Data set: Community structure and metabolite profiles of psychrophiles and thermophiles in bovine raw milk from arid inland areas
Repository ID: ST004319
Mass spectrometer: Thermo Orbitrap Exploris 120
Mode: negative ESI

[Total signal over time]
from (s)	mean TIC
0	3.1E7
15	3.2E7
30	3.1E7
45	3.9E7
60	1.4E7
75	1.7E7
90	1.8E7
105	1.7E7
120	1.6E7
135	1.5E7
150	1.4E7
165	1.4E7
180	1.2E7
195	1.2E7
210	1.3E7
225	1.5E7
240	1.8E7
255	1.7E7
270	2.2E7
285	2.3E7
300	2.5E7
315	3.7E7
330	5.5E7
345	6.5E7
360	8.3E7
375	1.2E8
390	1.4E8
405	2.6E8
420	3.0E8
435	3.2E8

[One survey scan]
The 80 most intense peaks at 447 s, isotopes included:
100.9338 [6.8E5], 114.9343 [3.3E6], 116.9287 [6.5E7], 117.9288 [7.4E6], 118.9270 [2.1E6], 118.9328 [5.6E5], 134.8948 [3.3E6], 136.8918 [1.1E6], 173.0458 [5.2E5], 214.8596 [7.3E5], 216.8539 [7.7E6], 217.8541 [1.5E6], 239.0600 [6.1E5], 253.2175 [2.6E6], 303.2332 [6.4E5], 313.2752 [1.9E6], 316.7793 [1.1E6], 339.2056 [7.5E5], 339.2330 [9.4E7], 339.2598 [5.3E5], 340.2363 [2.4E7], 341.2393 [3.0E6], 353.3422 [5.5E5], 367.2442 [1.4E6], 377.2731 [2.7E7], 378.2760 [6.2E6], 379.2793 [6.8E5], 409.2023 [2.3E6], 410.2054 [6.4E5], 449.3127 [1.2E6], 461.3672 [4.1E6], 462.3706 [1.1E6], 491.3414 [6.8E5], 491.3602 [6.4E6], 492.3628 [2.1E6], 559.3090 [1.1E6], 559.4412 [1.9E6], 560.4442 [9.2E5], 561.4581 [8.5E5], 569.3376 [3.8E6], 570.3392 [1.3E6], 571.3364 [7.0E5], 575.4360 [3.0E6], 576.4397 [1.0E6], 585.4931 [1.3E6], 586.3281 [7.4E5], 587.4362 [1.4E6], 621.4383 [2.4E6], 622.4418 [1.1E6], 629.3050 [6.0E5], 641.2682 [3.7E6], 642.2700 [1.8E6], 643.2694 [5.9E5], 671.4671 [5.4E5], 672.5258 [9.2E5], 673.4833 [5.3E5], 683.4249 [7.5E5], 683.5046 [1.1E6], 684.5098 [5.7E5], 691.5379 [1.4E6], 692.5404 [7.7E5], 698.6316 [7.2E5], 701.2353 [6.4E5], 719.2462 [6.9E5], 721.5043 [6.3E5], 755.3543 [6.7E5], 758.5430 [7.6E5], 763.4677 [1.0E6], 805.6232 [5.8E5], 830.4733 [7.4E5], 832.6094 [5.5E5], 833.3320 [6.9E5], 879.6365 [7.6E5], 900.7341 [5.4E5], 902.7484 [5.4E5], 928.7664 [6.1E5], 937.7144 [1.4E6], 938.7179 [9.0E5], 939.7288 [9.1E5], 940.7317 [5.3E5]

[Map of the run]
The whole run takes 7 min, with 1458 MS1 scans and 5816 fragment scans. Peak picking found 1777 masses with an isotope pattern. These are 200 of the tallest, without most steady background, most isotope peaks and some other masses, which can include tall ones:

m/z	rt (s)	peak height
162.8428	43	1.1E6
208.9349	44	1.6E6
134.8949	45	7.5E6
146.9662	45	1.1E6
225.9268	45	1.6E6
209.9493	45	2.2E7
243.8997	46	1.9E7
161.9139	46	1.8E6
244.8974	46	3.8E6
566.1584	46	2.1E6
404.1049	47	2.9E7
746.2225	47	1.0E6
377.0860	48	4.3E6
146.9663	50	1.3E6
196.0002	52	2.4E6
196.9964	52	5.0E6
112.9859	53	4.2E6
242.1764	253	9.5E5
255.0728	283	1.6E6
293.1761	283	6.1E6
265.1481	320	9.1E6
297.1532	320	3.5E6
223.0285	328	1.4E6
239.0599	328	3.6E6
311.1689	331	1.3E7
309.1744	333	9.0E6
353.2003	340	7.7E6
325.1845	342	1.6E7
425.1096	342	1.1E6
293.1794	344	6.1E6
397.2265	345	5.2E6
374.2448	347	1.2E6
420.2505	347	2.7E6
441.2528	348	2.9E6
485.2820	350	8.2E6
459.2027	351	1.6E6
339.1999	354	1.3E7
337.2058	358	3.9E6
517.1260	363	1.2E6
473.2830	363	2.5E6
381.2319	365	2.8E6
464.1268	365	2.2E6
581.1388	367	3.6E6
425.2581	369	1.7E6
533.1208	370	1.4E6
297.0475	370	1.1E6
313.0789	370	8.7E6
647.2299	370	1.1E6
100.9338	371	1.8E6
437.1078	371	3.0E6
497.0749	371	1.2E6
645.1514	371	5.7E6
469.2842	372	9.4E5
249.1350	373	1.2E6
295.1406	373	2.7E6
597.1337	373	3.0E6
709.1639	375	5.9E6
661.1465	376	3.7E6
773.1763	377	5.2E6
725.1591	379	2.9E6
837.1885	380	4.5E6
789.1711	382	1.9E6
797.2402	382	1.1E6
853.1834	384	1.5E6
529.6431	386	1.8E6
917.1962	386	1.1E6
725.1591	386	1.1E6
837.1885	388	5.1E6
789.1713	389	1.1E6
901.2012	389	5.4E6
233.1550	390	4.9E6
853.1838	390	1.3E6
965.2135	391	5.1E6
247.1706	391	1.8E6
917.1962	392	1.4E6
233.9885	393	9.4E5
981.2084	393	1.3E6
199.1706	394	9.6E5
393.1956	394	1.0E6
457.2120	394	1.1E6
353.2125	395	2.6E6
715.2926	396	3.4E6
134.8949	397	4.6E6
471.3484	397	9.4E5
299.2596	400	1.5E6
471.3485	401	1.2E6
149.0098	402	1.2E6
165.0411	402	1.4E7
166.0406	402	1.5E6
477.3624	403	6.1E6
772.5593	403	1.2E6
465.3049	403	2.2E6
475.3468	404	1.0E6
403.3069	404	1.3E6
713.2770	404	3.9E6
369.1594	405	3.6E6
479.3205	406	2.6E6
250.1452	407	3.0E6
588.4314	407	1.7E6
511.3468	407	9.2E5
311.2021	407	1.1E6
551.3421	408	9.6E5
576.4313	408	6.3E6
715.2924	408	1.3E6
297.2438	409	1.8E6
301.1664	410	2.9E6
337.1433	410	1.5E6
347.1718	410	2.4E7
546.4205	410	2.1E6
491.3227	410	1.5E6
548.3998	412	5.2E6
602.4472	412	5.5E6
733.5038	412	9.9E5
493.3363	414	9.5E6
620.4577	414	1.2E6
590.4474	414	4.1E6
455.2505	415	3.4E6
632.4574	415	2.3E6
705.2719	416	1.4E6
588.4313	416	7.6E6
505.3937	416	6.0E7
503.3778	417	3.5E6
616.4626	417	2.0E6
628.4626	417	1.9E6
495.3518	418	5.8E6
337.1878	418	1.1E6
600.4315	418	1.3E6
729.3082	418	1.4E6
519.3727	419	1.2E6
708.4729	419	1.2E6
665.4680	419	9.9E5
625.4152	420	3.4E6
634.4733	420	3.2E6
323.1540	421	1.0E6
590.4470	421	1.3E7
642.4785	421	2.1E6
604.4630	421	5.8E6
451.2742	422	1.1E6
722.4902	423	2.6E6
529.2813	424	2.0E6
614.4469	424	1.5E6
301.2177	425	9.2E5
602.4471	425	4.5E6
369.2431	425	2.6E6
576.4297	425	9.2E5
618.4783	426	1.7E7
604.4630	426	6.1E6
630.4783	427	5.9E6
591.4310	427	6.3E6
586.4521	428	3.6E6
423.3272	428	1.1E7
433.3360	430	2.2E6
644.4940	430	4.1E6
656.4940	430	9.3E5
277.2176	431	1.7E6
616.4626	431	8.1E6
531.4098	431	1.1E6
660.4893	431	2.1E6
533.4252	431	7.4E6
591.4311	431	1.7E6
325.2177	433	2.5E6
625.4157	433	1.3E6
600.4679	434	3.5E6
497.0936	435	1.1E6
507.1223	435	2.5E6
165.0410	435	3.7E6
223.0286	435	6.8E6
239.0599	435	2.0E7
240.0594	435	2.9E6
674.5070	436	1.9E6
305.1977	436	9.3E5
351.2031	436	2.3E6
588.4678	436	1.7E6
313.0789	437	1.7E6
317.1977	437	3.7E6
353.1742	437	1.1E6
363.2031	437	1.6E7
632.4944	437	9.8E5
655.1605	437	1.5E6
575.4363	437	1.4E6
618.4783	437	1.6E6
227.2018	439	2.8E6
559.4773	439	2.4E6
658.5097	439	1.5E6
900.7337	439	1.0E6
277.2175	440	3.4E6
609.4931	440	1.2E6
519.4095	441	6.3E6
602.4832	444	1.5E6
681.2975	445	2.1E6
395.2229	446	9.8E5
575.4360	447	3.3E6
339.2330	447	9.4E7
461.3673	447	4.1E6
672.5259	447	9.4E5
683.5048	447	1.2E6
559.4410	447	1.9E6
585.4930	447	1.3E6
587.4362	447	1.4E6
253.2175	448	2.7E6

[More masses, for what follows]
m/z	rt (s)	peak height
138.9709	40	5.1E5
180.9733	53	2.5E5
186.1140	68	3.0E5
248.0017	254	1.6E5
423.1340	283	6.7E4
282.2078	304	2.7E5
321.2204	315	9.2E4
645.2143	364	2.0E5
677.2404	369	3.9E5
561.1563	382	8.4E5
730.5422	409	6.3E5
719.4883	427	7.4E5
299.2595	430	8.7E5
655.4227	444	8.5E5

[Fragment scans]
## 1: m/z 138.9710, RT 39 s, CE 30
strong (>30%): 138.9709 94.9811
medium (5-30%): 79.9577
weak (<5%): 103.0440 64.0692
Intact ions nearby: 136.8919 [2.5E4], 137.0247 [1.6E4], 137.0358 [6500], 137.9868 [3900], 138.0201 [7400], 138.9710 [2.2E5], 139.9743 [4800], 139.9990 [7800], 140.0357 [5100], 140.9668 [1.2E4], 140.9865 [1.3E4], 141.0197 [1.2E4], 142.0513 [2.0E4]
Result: Tentatively Sulfoacetic acid, O=C(O)CS(=O)(=O)O (C2H4O5S, [M-H]-). Class: Organic sulfonic acids and derivatives.
Possible structures for C2H4O5S [M-H]- (probability):
0.51 Sulfoacetic acid, O=C(O)CS(=O)(=O)O
0.06 carboxy methanesulfonate, CS(=O)(=O)OC(=O)O
0.43 not listed
Fragment ions:
94.9811 CH3O3S- (loss of CO2)
138.9709 precursor

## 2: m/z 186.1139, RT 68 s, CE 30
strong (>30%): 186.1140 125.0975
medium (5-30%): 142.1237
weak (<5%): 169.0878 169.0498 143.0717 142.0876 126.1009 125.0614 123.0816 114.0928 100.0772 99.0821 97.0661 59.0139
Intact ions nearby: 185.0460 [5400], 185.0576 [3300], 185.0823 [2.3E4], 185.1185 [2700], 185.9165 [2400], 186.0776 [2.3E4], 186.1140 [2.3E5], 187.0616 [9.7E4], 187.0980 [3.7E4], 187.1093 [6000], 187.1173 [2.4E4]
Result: Tentatively 9-amino-9-oxononanoic acid, NC(=O)CCCCCCCC(=O)O (C9H17NO3, [M-H]-).
Possible structures for C9H17NO3 [M-H]- (probability):
0.59 9-amino-9-oxononanoic acid, NC(=O)CCCCCCCC(=O)O
0.04 8-amino-2-methyl-8-oxooctanoic acid, CC(CCCCCC(N)=O)C(=O)O
0.37 not listed
Fragment ions:
114.0928 C6H12NO- (loss of C3H4O2)
125.0614 C7H9O2- (loss of C2H7NO)
125.0975 C8H13O- (loss of CH3NO2)
142.0876 C7H12NO2- (loss of C2H4O)
142.1237 C8H16NO- (loss of CO2)
143.0717 C7H11O3- (loss of C2H5N)
186.1140 precursor

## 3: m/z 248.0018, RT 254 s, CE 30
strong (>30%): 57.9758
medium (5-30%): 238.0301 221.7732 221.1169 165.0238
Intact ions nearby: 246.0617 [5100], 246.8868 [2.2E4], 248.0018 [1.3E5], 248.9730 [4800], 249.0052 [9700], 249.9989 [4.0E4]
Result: C6H8ClN5O2S, seen as [M-H]-; assigned to Clothianidin, CN=C(NCc1cnc(Cl)s1)N[N+](=O)[O-]. Class: Azoles.
Possible structures for C6H8ClN5O2S [M-H]- (probability):
1.00 Clothianidin, CN=C(NCc1cnc(Cl)s1)N[N+](=O)[O-]
0.00 not listed
Fragment ions:
57.9758 CNS-
165.0238 C6H5N4S- (loss of H2ClNO2)

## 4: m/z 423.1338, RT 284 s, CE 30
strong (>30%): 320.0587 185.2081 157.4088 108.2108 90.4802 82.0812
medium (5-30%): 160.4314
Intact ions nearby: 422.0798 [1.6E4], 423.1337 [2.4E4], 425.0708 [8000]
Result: [M+Cl]- of C20H24N2O6, probably Nisoldipine, COC(=O)C1=C(C)NC(C)=C(C(=O)OCC(C)C)C1c1ccccc1[N+](=O)[O-]. Some main peaks are unassigned, so the spectrum may be mixed.

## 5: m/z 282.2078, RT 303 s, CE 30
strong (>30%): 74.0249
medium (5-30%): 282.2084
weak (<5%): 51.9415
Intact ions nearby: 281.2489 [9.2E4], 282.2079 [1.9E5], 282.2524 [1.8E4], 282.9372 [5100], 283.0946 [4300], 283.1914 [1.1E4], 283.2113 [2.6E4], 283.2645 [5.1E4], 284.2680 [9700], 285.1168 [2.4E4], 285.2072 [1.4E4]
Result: Tentatively the lipid FA 14:1 amide of glycine (C16H29NO3, [M-H]-). A better scan would help confirm this.
Fragment ions:
74.0249 C2H4NO2-
282.2084 precursor

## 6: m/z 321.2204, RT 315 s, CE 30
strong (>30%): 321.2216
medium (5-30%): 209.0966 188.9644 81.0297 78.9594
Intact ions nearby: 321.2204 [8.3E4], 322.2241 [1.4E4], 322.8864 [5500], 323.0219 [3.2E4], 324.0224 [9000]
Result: Tentatively Bis(2-ethylhexyl) phosphate, CCCCC(CC)COP(=O)(O)OCC(CC)CCCC or a related isomer (C16H35O4P, [M-H]-).

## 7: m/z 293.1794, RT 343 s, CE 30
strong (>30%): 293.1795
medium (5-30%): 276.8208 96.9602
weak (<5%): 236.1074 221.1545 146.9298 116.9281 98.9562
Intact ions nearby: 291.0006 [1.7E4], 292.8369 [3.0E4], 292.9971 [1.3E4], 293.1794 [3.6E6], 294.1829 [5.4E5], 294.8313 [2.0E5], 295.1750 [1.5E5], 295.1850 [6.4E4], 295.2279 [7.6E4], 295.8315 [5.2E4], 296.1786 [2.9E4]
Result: Tentatively Myristyl sulfate, CCCCCCCCCCCCCCOS(=O)(=O)O or a related isomer (C14H30O4S, [M-H]-). Class: Organic sulfuric acids and derivatives. A better scan would help confirm this.
Fragment ions:
96.9602 HO4S-
221.1545 C14H21O2-
293.1795 precursor

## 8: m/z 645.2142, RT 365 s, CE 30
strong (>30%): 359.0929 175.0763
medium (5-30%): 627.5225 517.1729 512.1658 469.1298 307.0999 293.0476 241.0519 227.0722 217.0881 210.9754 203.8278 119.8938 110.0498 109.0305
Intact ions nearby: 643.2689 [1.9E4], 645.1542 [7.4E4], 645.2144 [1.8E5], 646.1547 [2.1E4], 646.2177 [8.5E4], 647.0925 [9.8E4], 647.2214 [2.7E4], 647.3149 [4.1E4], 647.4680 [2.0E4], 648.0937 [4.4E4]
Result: Tentatively CC1=CC(c2c(O)cc(-c3cc4ccc(O)cc4o3)cc2O)C(C(=O)c2ccc3c(c2O)C=CC(C)(C)O3)C(c2ccc(O)cc2O)C1 or a related isomer (C39H34O9, [M-H]-). Class: 2-arylbenzofuran flavonoids.
Possible structures for C39H34O9 [M-H]- (probability):
0.32 CC1=CC(c2c(O)cc(-c3cc4ccc(O)cc4o3)cc2O)C(C(=O)c2ccc3c(c2O)C=CC(C)(C)O3)C(c2ccc(O)cc2O)C1
0.05 CC1=CC(c2c(O)cc(-c3cc4ccc(O)cc4o3)cc2O)C(C(=O)c2cc3c(cc2O)C=CC(C)(C)O3)C(c2ccc(O)cc2O)C1
0.63 not listed
Fragment ions:
109.0305 C6H5O2-
175.0763 C11H11O2-
217.0881 C13H13O3-
227.0722 C14H11O3-
241.0519 C14H9O4-
293.0476 C17H9O5-
359.0929 C22H15O5-
469.1298 C28H21O7-
512.1658 C34H24O5-•

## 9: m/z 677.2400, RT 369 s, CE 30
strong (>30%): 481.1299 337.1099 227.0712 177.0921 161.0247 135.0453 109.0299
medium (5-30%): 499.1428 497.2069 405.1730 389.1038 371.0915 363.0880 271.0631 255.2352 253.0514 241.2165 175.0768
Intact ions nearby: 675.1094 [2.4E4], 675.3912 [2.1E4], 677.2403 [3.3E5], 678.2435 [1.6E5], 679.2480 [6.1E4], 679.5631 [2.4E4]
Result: Tentatively CC(C)=CCc1c(O)ccc(C(=O)C2C(c3c(O)ccc(C(=O)C=Cc4ccc(O)cc4O)c3O)C=C(C)CC2c2ccc(O)cc2O)c1O or a related isomer (C40H38O10, [M-H]-).
Possible structures for C40H38O10 [M-H]- (probability):
0.06 CC(C)=CCc1c(O)ccc(C(=O)C2C(c3c(O)ccc(C(=O)C=Cc4ccc(O)cc4O)c3O)C=C(C)CC2c2ccc(O)cc2O)c1O
0.06 CC(C)=CCc1c(O)ccc(C(=O)C2C(c3c(O)ccc(C4CC(=O)c5ccc(O)cc5O4)c3O)C=C(C)CC2c2ccc(O)cc2O)c1O
0.88 not listed
Fragment ions:
109.0299 C6H5O2-
135.0453 C8H7O2-
161.0247 C9H5O3-
175.0768 C11H11O2-
177.0921 C11H13O2-
227.0712 C14H11O3-
253.0514 C15H9O4-
271.0631 C15H11O5-
337.1099 C20H17O5-
363.0880 C21H15O6-
389.1038 C23H17O6-
405.1730 C25H25O5-
481.1299 C29H21O7-
499.1428 C29H23O8-

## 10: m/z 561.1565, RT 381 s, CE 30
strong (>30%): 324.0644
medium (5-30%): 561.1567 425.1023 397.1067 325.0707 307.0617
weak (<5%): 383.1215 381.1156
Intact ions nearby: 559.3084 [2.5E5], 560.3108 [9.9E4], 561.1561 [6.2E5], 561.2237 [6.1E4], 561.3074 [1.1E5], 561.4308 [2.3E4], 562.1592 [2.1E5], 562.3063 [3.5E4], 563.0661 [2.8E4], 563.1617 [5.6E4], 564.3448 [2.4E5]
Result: Tentatively Vialinin A, O=C(Cc1ccccc1)Oc1c(OC(=O)Cc2ccccc2)c(-c2ccc(O)cc2)c(O)c(O)c1-c1ccc(O)cc1 or a related isomer (C34H26O8, [M-H]-). Class: Benzene and substituted derivatives.
Possible structures for C34H26O8 [M-H]- (probability):
0.37 Vialinin A, O=C(Cc1ccccc1)Oc1c(OC(=O)Cc2ccccc2)c(-c2ccc(O)cc2)c(O)c(O)c1-c1ccc(O)cc1
0.09 Ganbajunin E, O=C(Cc1ccccc1)Oc1c(O)c(-c2ccc(O)cc2)c(OC(=O)Cc2ccccc2)c(O)c1-c1ccc(O)cc1
0.07 O=C(Cc1ccccc1)Oc1c(O)c(-c2ccc(O)cc2)c(O)c(OC(=O)Cc2ccccc2)c1-c1ccc(O)cc1
0.47 not listed
Fragment ions:
307.0617 C18H11O5-
324.0644 C18H12O6-•
425.1023 C26H17O6-
561.1567 precursor

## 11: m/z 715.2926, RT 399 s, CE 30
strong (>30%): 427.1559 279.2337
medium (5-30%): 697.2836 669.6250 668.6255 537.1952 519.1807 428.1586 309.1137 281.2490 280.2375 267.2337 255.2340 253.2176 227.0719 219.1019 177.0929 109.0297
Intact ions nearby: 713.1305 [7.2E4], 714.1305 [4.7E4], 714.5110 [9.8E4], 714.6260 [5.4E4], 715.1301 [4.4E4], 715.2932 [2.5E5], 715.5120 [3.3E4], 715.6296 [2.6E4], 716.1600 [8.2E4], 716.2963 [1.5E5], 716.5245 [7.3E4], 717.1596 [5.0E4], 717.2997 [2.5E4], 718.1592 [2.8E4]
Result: Tentatively Mulberrofuran T, CC(C)=CCc1c(O)ccc(C(=O)C2C(c3c(O)cc(-c4cc5ccc(O)c(CC=C(C)C)c5o4)cc3O)C=C(C)CC2c2ccc(O)cc2O)c1O or a related isomer (C44H44O9, [M-H]-). Class: 2-arylbenzofuran flavonoids. The spectrum may be mixed.
Possible structures for C44H44O9 [M-H]- (probability):
0.20 Mulberrofuran T, CC(C)=CCc1c(O)ccc(C(=O)C2C(c3c(O)cc(-c4cc5ccc(O)c(CC=C(C)C)c5o4)cc3O)C=C(C)CC2c2ccc(O)cc2O)c1O
0.80 not listed
Fragment ions:
109.0297 C6H5O2-
177.0929 C11H13O2-
227.0719 C14H11O3-
253.2176 C16H29O2-
309.1137 C19H17O4-
427.1559 C27H23O5-
519.1807 C33H27O6-
537.1952 C33H29O7-
697.2836 C44H41O8- (loss of H2O)

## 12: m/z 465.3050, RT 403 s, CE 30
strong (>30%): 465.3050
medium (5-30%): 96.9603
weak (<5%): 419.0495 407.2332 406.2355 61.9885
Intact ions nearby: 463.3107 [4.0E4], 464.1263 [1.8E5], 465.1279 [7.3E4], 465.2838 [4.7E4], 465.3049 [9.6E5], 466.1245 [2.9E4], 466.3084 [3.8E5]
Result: Tentatively cholesterol sulfate, CC(C)CCCC(C)C1CCC2C3CC=C4CC(OS(=O)(=O)O)CCC4(C)C3CCC12C or a related isomer (C27H46O4S, [M-H]-). Class: Steroids and steroid derivatives.
Possible structures for C27H46O4S [M-H]- (probability):
0.38 cholesterol sulfate, CC(C)CCCC(C)C1CCC2C3CC=C4CC(OS(=O)(=O)O)CCC4(C)C3CCC12C
0.10 CC(CCC(C)(C)C)C1CCC2C3CC=C4CC(OS(=O)(=O)O)CCC4(C)C3CCC12C
0.07 CC(C)CCCC(C)C1CC2C3CC=C4CC(OS(=O)(=O)O)CCC4(C)C3CCC2(C)C1
0.04 5a-cholest-7-en-3b-ol sulfate, CC(C)CCCC(C)C1CCC2C3=CCC4CC(OS(=O)(=O)O)CCC4(C)C3CCC21C
0.04 CC(C)CCCC(C)C1CCC2C3CC=C4CCCC(OS(=O)(=O)O)C4(C)C3CCC12C
0.37 not listed
Fragment ions:
96.9603 HO4S-
465.3050 precursor

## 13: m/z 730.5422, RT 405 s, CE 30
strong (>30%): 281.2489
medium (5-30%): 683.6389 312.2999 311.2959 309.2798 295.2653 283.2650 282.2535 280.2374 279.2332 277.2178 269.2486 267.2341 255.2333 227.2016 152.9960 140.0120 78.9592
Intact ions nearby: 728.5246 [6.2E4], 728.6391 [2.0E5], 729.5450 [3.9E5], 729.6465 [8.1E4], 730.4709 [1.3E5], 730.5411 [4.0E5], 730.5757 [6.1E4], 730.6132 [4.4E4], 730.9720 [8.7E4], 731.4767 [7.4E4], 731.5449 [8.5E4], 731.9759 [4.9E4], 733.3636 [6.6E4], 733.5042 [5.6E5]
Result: phosphatidylethanolamine; PE 35:1; C40H78NO8P; [M-H]-. Sum composition; the individual chains are not resolved.
Fragment ions:
78.9592 O3P-
140.0120 C2H7NO4P-
152.9960 C3H6O5P-
227.2016 C14H27O2-
255.2333 C16H31O2-
267.2341 C17H31O2-
269.2486 C17H33O2-
277.2178 C18H29O2-
279.2332 C18H31O2-
281.2489 C18H33O2-
283.2650 C18H35O2-
295.2653 C19H35O2-
309.2798 C20H37O2-
311.2959 C20H39O2-

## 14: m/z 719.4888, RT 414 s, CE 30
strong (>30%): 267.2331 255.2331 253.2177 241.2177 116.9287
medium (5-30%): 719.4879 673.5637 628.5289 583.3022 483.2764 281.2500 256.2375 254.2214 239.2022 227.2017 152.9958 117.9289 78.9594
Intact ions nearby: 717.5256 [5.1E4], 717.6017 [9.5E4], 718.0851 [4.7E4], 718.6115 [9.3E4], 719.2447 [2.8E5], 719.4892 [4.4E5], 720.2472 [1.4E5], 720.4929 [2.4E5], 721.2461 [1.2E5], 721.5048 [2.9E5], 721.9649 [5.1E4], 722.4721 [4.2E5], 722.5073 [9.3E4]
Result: PG 32:1, C38H73O10P, [M-H]-; phosphatidylglycerol (or its isomer BMP) by its class-specific fragments.
Fragment ions:
78.9594 O3P-
152.9958 C3H6O5P-
227.2017 C14H27O2-
239.2022 C15H27O2-
241.2177 C15H29O2-
253.2177 C16H29O2-
255.2331 C16H31O2-
267.2331 C17H31O2-
281.2500 C18H33O2-
483.2764 C22H44O9P-
719.4879 precursor

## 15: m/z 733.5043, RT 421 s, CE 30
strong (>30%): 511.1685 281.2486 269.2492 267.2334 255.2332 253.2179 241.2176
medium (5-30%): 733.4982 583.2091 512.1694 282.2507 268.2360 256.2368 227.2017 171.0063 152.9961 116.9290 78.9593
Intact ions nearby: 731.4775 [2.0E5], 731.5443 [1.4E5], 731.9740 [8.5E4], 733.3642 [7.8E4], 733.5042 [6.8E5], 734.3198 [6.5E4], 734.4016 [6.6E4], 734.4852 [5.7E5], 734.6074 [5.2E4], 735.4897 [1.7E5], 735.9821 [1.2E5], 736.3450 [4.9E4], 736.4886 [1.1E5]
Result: PG 33:1, C39H75O10P, [M-H]-; phosphatidylglycerol (or its isomer BMP) by its class-specific fragments.
Fragment ions:
78.9593 O3P-
152.9961 C3H6O5P-
171.0063 C3H8O6P-
227.2017 C14H27O2-
241.2176 C15H29O2-
253.2179 C16H29O2-
255.2332 C16H31O2-
267.2334 C17H31O2-
269.2492 C17H33O2-
281.2486 C18H33O2-
733.4982 precursor

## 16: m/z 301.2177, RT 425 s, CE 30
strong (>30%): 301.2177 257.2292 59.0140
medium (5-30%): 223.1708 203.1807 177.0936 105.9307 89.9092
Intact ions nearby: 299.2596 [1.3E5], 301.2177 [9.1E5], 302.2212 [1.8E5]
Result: Probably FA 20:5, C20H30O2, as [M-H]-.
Fragment ions:
59.0140 C2H3O2-
203.1807 C15H23- (loss of C5H6O2)
223.1708 C14H23O2- (loss of C6H6)
257.2292 C19H29- (loss of CO2)
301.2177 precursor

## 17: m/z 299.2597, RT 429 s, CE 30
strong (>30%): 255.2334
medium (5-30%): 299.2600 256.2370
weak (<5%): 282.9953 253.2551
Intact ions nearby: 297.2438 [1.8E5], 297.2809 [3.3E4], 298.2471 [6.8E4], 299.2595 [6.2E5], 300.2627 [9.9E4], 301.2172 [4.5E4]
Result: Tentatively the lipid FA 18:0;O (C18H36O3, [M-H]-).
Fragment ions:
255.2334 C16H31O2- (loss of C2H4O)
299.2600 precursor

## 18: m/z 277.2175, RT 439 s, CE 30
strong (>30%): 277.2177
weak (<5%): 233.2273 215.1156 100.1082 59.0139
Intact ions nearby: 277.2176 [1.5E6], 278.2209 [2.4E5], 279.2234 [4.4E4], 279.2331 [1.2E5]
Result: Tentatively the lipid FA 18:3 (C18H30O2, [M-H]-).
Fragment ions:
59.0139 C2H3O2-
233.2273 C17H29- (loss of CO2)
277.2177 precursor

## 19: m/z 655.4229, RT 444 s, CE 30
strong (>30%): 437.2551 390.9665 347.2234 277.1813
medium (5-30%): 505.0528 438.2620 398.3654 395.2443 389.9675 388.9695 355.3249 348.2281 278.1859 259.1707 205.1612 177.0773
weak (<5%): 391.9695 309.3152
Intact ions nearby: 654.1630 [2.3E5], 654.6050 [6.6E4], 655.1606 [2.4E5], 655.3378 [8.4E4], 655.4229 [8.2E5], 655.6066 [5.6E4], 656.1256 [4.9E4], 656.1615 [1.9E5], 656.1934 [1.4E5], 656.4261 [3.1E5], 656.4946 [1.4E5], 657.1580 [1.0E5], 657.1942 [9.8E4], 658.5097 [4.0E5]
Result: Tentatively CC(C)(C)c1cc(CCC(=O)OCC(CO)(CO)COC(=O)CCc2cc(C(C)(C)C)c(O)c(C(C)(C)C)c2)cc(C(C)(C)C)c1O (C39H60O8, [M-H]-). Class: Benzene and substituted derivatives.
Possible structures for C39H60O8 [M-H]- (probability):
0.61 CC(C)(C)c1cc(CCC(=O)OCC(CO)(CO)COC(=O)CCc2cc(C(C)(C)C)c(O)c(C(C)(C)C)c2)cc(C(C)(C)C)c1O
0.39 not listed
Fragment ions:
177.0773 C7H13O5-
205.1612 C14H21O-
259.1707 C17H23O2-
277.1813 C17H25O3-
347.2234 C21H31O4-
395.2443 C22H35O6-
437.2551 C24H37O7-

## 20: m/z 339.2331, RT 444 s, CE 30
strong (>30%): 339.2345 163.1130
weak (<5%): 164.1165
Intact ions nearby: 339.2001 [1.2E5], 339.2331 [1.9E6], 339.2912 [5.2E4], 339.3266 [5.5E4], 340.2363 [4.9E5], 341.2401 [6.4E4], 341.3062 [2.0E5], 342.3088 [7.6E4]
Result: [M-H]- of C23H32O2, probably 2,2`-Methylenebis(6-tert-butyl-p-cresol), Cc1cc(Cc2cc(C)cc(C(C)(C)C)c2O)c(O)c(C(C)(C)C)c1. Class: Benzene and substituted derivatives.
Possible structures for C23H32O2 [M-H]- (probability):
0.88 2,2`-Methylenebis(6-tert-butyl-p-cresol), Cc1cc(Cc2cc(C)cc(C(C)(C)C)c2O)c(O)c(C(C)(C)C)c1
0.12 not listed
Fragment ions:
163.1130 C11H15O- from *c1cc(C)cc(C(C)(C)C)c1O
339.2345 precursor

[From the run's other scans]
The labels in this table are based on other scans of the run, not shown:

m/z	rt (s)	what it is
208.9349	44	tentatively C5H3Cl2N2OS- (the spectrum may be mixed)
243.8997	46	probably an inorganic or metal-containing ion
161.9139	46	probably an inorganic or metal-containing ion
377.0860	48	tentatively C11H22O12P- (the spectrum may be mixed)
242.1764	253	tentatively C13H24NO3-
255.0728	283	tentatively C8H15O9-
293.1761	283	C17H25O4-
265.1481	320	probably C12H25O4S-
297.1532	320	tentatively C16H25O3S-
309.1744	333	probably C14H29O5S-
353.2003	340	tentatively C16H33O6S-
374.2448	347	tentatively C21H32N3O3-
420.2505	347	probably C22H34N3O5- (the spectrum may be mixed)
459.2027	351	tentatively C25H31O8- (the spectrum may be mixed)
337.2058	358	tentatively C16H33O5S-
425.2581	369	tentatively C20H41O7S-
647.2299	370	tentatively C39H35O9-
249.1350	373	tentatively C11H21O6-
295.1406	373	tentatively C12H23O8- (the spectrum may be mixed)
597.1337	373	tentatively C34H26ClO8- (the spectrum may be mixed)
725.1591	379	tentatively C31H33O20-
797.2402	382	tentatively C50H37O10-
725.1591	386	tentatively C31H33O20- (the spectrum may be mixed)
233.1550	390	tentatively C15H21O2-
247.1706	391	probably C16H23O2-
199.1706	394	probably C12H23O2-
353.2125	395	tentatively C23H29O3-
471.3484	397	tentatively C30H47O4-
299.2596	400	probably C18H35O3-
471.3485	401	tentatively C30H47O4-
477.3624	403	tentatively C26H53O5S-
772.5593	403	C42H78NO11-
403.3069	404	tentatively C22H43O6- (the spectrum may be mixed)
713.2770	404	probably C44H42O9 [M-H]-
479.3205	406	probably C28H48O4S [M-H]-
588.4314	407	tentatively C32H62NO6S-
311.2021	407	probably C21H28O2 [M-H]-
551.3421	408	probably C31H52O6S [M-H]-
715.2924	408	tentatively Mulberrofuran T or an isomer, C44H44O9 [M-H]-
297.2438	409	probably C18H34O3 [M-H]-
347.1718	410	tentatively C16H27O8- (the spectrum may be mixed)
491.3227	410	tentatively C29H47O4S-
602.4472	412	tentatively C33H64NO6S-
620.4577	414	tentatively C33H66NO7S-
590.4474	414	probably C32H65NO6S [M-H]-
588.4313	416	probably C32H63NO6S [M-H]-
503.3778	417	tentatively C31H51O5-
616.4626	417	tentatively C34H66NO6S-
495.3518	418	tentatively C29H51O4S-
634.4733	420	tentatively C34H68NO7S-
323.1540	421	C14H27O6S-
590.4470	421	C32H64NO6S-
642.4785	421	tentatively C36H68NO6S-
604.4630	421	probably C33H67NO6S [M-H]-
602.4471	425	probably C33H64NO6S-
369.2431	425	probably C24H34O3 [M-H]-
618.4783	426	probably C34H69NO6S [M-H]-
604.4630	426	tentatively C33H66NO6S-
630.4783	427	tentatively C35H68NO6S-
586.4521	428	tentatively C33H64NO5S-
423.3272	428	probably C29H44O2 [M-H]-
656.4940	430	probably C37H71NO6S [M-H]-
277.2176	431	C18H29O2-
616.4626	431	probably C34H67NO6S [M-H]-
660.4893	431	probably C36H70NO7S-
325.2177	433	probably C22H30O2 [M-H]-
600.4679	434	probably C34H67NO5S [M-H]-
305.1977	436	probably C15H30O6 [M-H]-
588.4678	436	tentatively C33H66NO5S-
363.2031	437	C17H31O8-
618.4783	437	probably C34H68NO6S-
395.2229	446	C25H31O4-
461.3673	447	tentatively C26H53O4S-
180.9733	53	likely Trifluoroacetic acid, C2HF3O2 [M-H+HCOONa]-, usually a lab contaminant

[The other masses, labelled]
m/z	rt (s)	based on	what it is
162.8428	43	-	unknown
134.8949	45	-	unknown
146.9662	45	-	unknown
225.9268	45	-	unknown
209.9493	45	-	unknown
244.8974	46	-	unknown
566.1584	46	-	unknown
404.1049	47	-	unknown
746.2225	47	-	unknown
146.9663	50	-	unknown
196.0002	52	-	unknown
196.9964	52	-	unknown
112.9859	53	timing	probably [M-H]- of the molecule that gives 180.9733 (likely Trifluoroacetic acid), usually a lab contaminant
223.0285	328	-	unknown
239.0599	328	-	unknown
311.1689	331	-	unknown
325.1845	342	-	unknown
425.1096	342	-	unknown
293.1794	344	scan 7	tentatively Myristyl sulfate or an isomer, C14H30O4S [M-H]-, usually a lab contaminant
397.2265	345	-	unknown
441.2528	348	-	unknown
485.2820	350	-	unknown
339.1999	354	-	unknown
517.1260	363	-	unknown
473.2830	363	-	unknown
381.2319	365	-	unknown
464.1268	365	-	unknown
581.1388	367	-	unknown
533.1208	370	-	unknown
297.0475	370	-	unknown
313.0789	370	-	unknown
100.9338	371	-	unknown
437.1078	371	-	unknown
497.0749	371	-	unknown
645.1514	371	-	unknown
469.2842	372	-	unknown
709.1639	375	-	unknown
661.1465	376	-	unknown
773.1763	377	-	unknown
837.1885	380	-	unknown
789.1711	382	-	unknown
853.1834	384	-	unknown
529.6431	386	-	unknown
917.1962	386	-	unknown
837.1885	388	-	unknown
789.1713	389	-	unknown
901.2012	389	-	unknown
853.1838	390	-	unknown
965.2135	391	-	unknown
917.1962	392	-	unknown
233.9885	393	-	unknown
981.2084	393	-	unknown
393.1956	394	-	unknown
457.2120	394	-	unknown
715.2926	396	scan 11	tentatively Mulberrofuran T or an isomer, C44H44O9 [M-H]- (the spectrum may be mixed)
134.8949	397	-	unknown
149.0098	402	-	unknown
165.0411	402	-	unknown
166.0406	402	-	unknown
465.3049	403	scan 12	tentatively cholesterol sulfate or an isomer, C27H46O4S [M-H]-
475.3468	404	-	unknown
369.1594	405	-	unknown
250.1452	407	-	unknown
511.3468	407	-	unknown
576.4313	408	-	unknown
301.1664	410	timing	probably [M-H]- of the molecule that gives 347.1718 (tentatively C15H26O6)
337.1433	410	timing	probably [M+Cl]- of the molecule that gives 347.1718 (tentatively C15H26O6)
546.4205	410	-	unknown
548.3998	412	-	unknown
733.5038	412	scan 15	PG 33:1 or its isomer BMP, C39H75O10P [M-H]-
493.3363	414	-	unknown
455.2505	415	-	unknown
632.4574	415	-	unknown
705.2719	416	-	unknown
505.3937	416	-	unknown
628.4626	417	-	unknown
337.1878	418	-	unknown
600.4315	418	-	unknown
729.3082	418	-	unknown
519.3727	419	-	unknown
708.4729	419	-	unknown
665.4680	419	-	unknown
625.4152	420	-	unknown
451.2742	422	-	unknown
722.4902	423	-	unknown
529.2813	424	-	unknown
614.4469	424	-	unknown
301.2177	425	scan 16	likely FA 20:5, C20H30O2 [M-H]-
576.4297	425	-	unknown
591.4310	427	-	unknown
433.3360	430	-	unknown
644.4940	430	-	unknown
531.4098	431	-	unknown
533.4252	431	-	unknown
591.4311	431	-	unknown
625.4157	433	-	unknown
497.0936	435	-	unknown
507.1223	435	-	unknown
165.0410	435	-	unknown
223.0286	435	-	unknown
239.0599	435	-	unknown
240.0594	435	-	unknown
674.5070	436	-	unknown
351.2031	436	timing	probably [M+HCOO]- of the molecule that gives 305.1977 (C15H30O6)
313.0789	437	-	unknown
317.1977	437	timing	probably [M-H]- of the molecule that gives 363.2031 (C16H30O6)
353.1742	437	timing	probably [M+Cl]- of the molecule that gives 363.2031 (C16H30O6)
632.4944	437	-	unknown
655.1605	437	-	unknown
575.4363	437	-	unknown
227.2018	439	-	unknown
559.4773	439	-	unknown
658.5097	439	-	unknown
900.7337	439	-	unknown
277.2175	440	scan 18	tentatively FA 18:3, C18H30O2 [M-H]-
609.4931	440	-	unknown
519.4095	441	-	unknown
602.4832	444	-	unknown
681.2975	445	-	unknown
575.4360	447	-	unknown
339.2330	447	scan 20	likely 2,2`-Methylenebis(6-tert-butyl-p-cresol), C23H32O2 [M-H]-, usually a lab contaminant
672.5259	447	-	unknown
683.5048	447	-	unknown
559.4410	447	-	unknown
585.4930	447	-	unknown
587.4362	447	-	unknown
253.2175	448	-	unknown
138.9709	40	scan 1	tentatively Sulfoacetic acid, C2H4O5S [M-H]-
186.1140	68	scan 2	tentatively 9-amino-9-oxononanoic acid, C9H17NO3 [M-H]-
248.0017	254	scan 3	Clothianidin, C6H8ClN5O2S [M-H]-
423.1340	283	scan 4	likely Nisoldipine, C20H24N2O6 [M+Cl]- (the spectrum may be mixed)
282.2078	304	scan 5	tentatively FA 14:1 amide of glycine, C16H29NO3 [M-H]-
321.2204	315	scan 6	tentatively Bis(2-ethylhexyl) phosphate or an isomer, C16H35O4P [M-H]-, usually a lab contaminant
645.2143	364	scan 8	tentatively CC1=CC(c2c(O)cc(-c3cc4ccc(O)cc4o3)cc2O)C(C(=O)c2ccc3c(c2O)C=CC(C)(C)O3)C(c2ccc(O)cc2O)C1 or an isomer, C39H34O9 [M-H]-
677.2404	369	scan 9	tentatively CC(C)=CCc1c(O)ccc(C(=O)C2C(c3c(O)ccc(C(=O)C=Cc4ccc(O)cc4O)c3O)C=C(C)CC2c2ccc(O)cc2O)c1O or an isomer, C40H38O10 [M-H]-
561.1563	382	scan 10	tentatively Vialinin A or an isomer, C34H26O8 [M-H]-
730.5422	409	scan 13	PE 35:1, C40H78NO8P [M-H]-
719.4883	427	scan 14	PG 32:1 or its isomer BMP, C38H73O10P [M-H]-
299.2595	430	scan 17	tentatively FA 18:0;O, C18H36O3 [M-H]-
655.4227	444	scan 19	tentatively CC(C)(C)c1cc(CCC(=O)OCC(CO)(CO)COC(=O)CCc2cc(C(C)(C)C)c(O)c(C(C)(C)C)c2)cc(C(C)(C)C)c1O, C39H60O8 [M-H]-, usually a lab contaminant

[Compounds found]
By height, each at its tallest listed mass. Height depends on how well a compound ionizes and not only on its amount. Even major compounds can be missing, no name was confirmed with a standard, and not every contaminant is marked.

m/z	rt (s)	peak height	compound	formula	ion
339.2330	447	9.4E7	likely 2,2`-Methylenebis(6-tert-butyl-p-cresol), usually a lab contaminant	C23H32O2	[M-H]-
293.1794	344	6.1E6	tentatively Myristyl sulfate or an isomer, usually a lab contaminant	C14H30O4S	[M-H]-
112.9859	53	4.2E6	likely Trifluoroacetic acid, usually a lab contaminant	C2HF3O2	probably [M-H]-
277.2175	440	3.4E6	tentatively FA 18:3	C18H30O2	[M-H]-
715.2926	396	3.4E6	tentatively Mulberrofuran T or an isomer (the spectrum may be mixed)	C44H44O9	[M-H]-
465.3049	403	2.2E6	tentatively cholesterol sulfate or an isomer	C27H46O4S	[M-H]-
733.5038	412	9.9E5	PG 33:1 or its isomer BMP	C39H75O10P	[M-H]-
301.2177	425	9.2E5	likely FA 20:5	C20H30O2	[M-H]-
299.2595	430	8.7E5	tentatively FA 18:0;O	C18H36O3	[M-H]-
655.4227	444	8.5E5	tentatively CC(C)(C)c1cc(CCC(=O)OCC(CO)(CO)COC(=O)CCc2cc(C(C)(C)C)c(O)c(C(C)(C)C)c2)cc(C(C)(C)C)c1O, usually a lab contaminant	C39H60O8	[M-H]-
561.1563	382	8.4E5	tentatively Vialinin A or an isomer	C34H26O8	[M-H]-
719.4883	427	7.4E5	PG 32:1 or its isomer BMP	C38H73O10P	[M-H]-
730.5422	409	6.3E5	PE 35:1	C40H78NO8P	[M-H]-
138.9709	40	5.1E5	tentatively Sulfoacetic acid	C2H4O5S	[M-H]-
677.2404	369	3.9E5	tentatively CC(C)=CCc1c(O)ccc(C(=O)C2C(c3c(O)ccc(C(=O)C=Cc4ccc(O)cc4O)c3O)C=C(C)CC2c2ccc(O)cc2O)c1O or an isomer	C40H38O10	[M-H]-
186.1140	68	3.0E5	tentatively 9-amino-9-oxononanoic acid	C9H17NO3	[M-H]-
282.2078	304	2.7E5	tentatively FA 14:1 amide of glycine	C16H29NO3	[M-H]-
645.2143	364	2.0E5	tentatively CC1=CC(c2c(O)cc(-c3cc4ccc(O)cc4o3)cc2O)C(C(=O)c2ccc3c(c2O)C=CC(C)(C)O3)C(c2ccc(O)cc2O)C1 or an isomer	C39H34O9	[M-H]-
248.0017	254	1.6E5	Clothianidin	C6H8ClN5O2S	[M-H]-
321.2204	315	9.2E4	tentatively Bis(2-ethylhexyl) phosphate or an isomer, usually a lab contaminant	C16H35O4P	[M-H]-
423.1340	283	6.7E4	likely Nisoldipine (the spectrum may be mixed)	C20H24N2O6	[M+Cl]-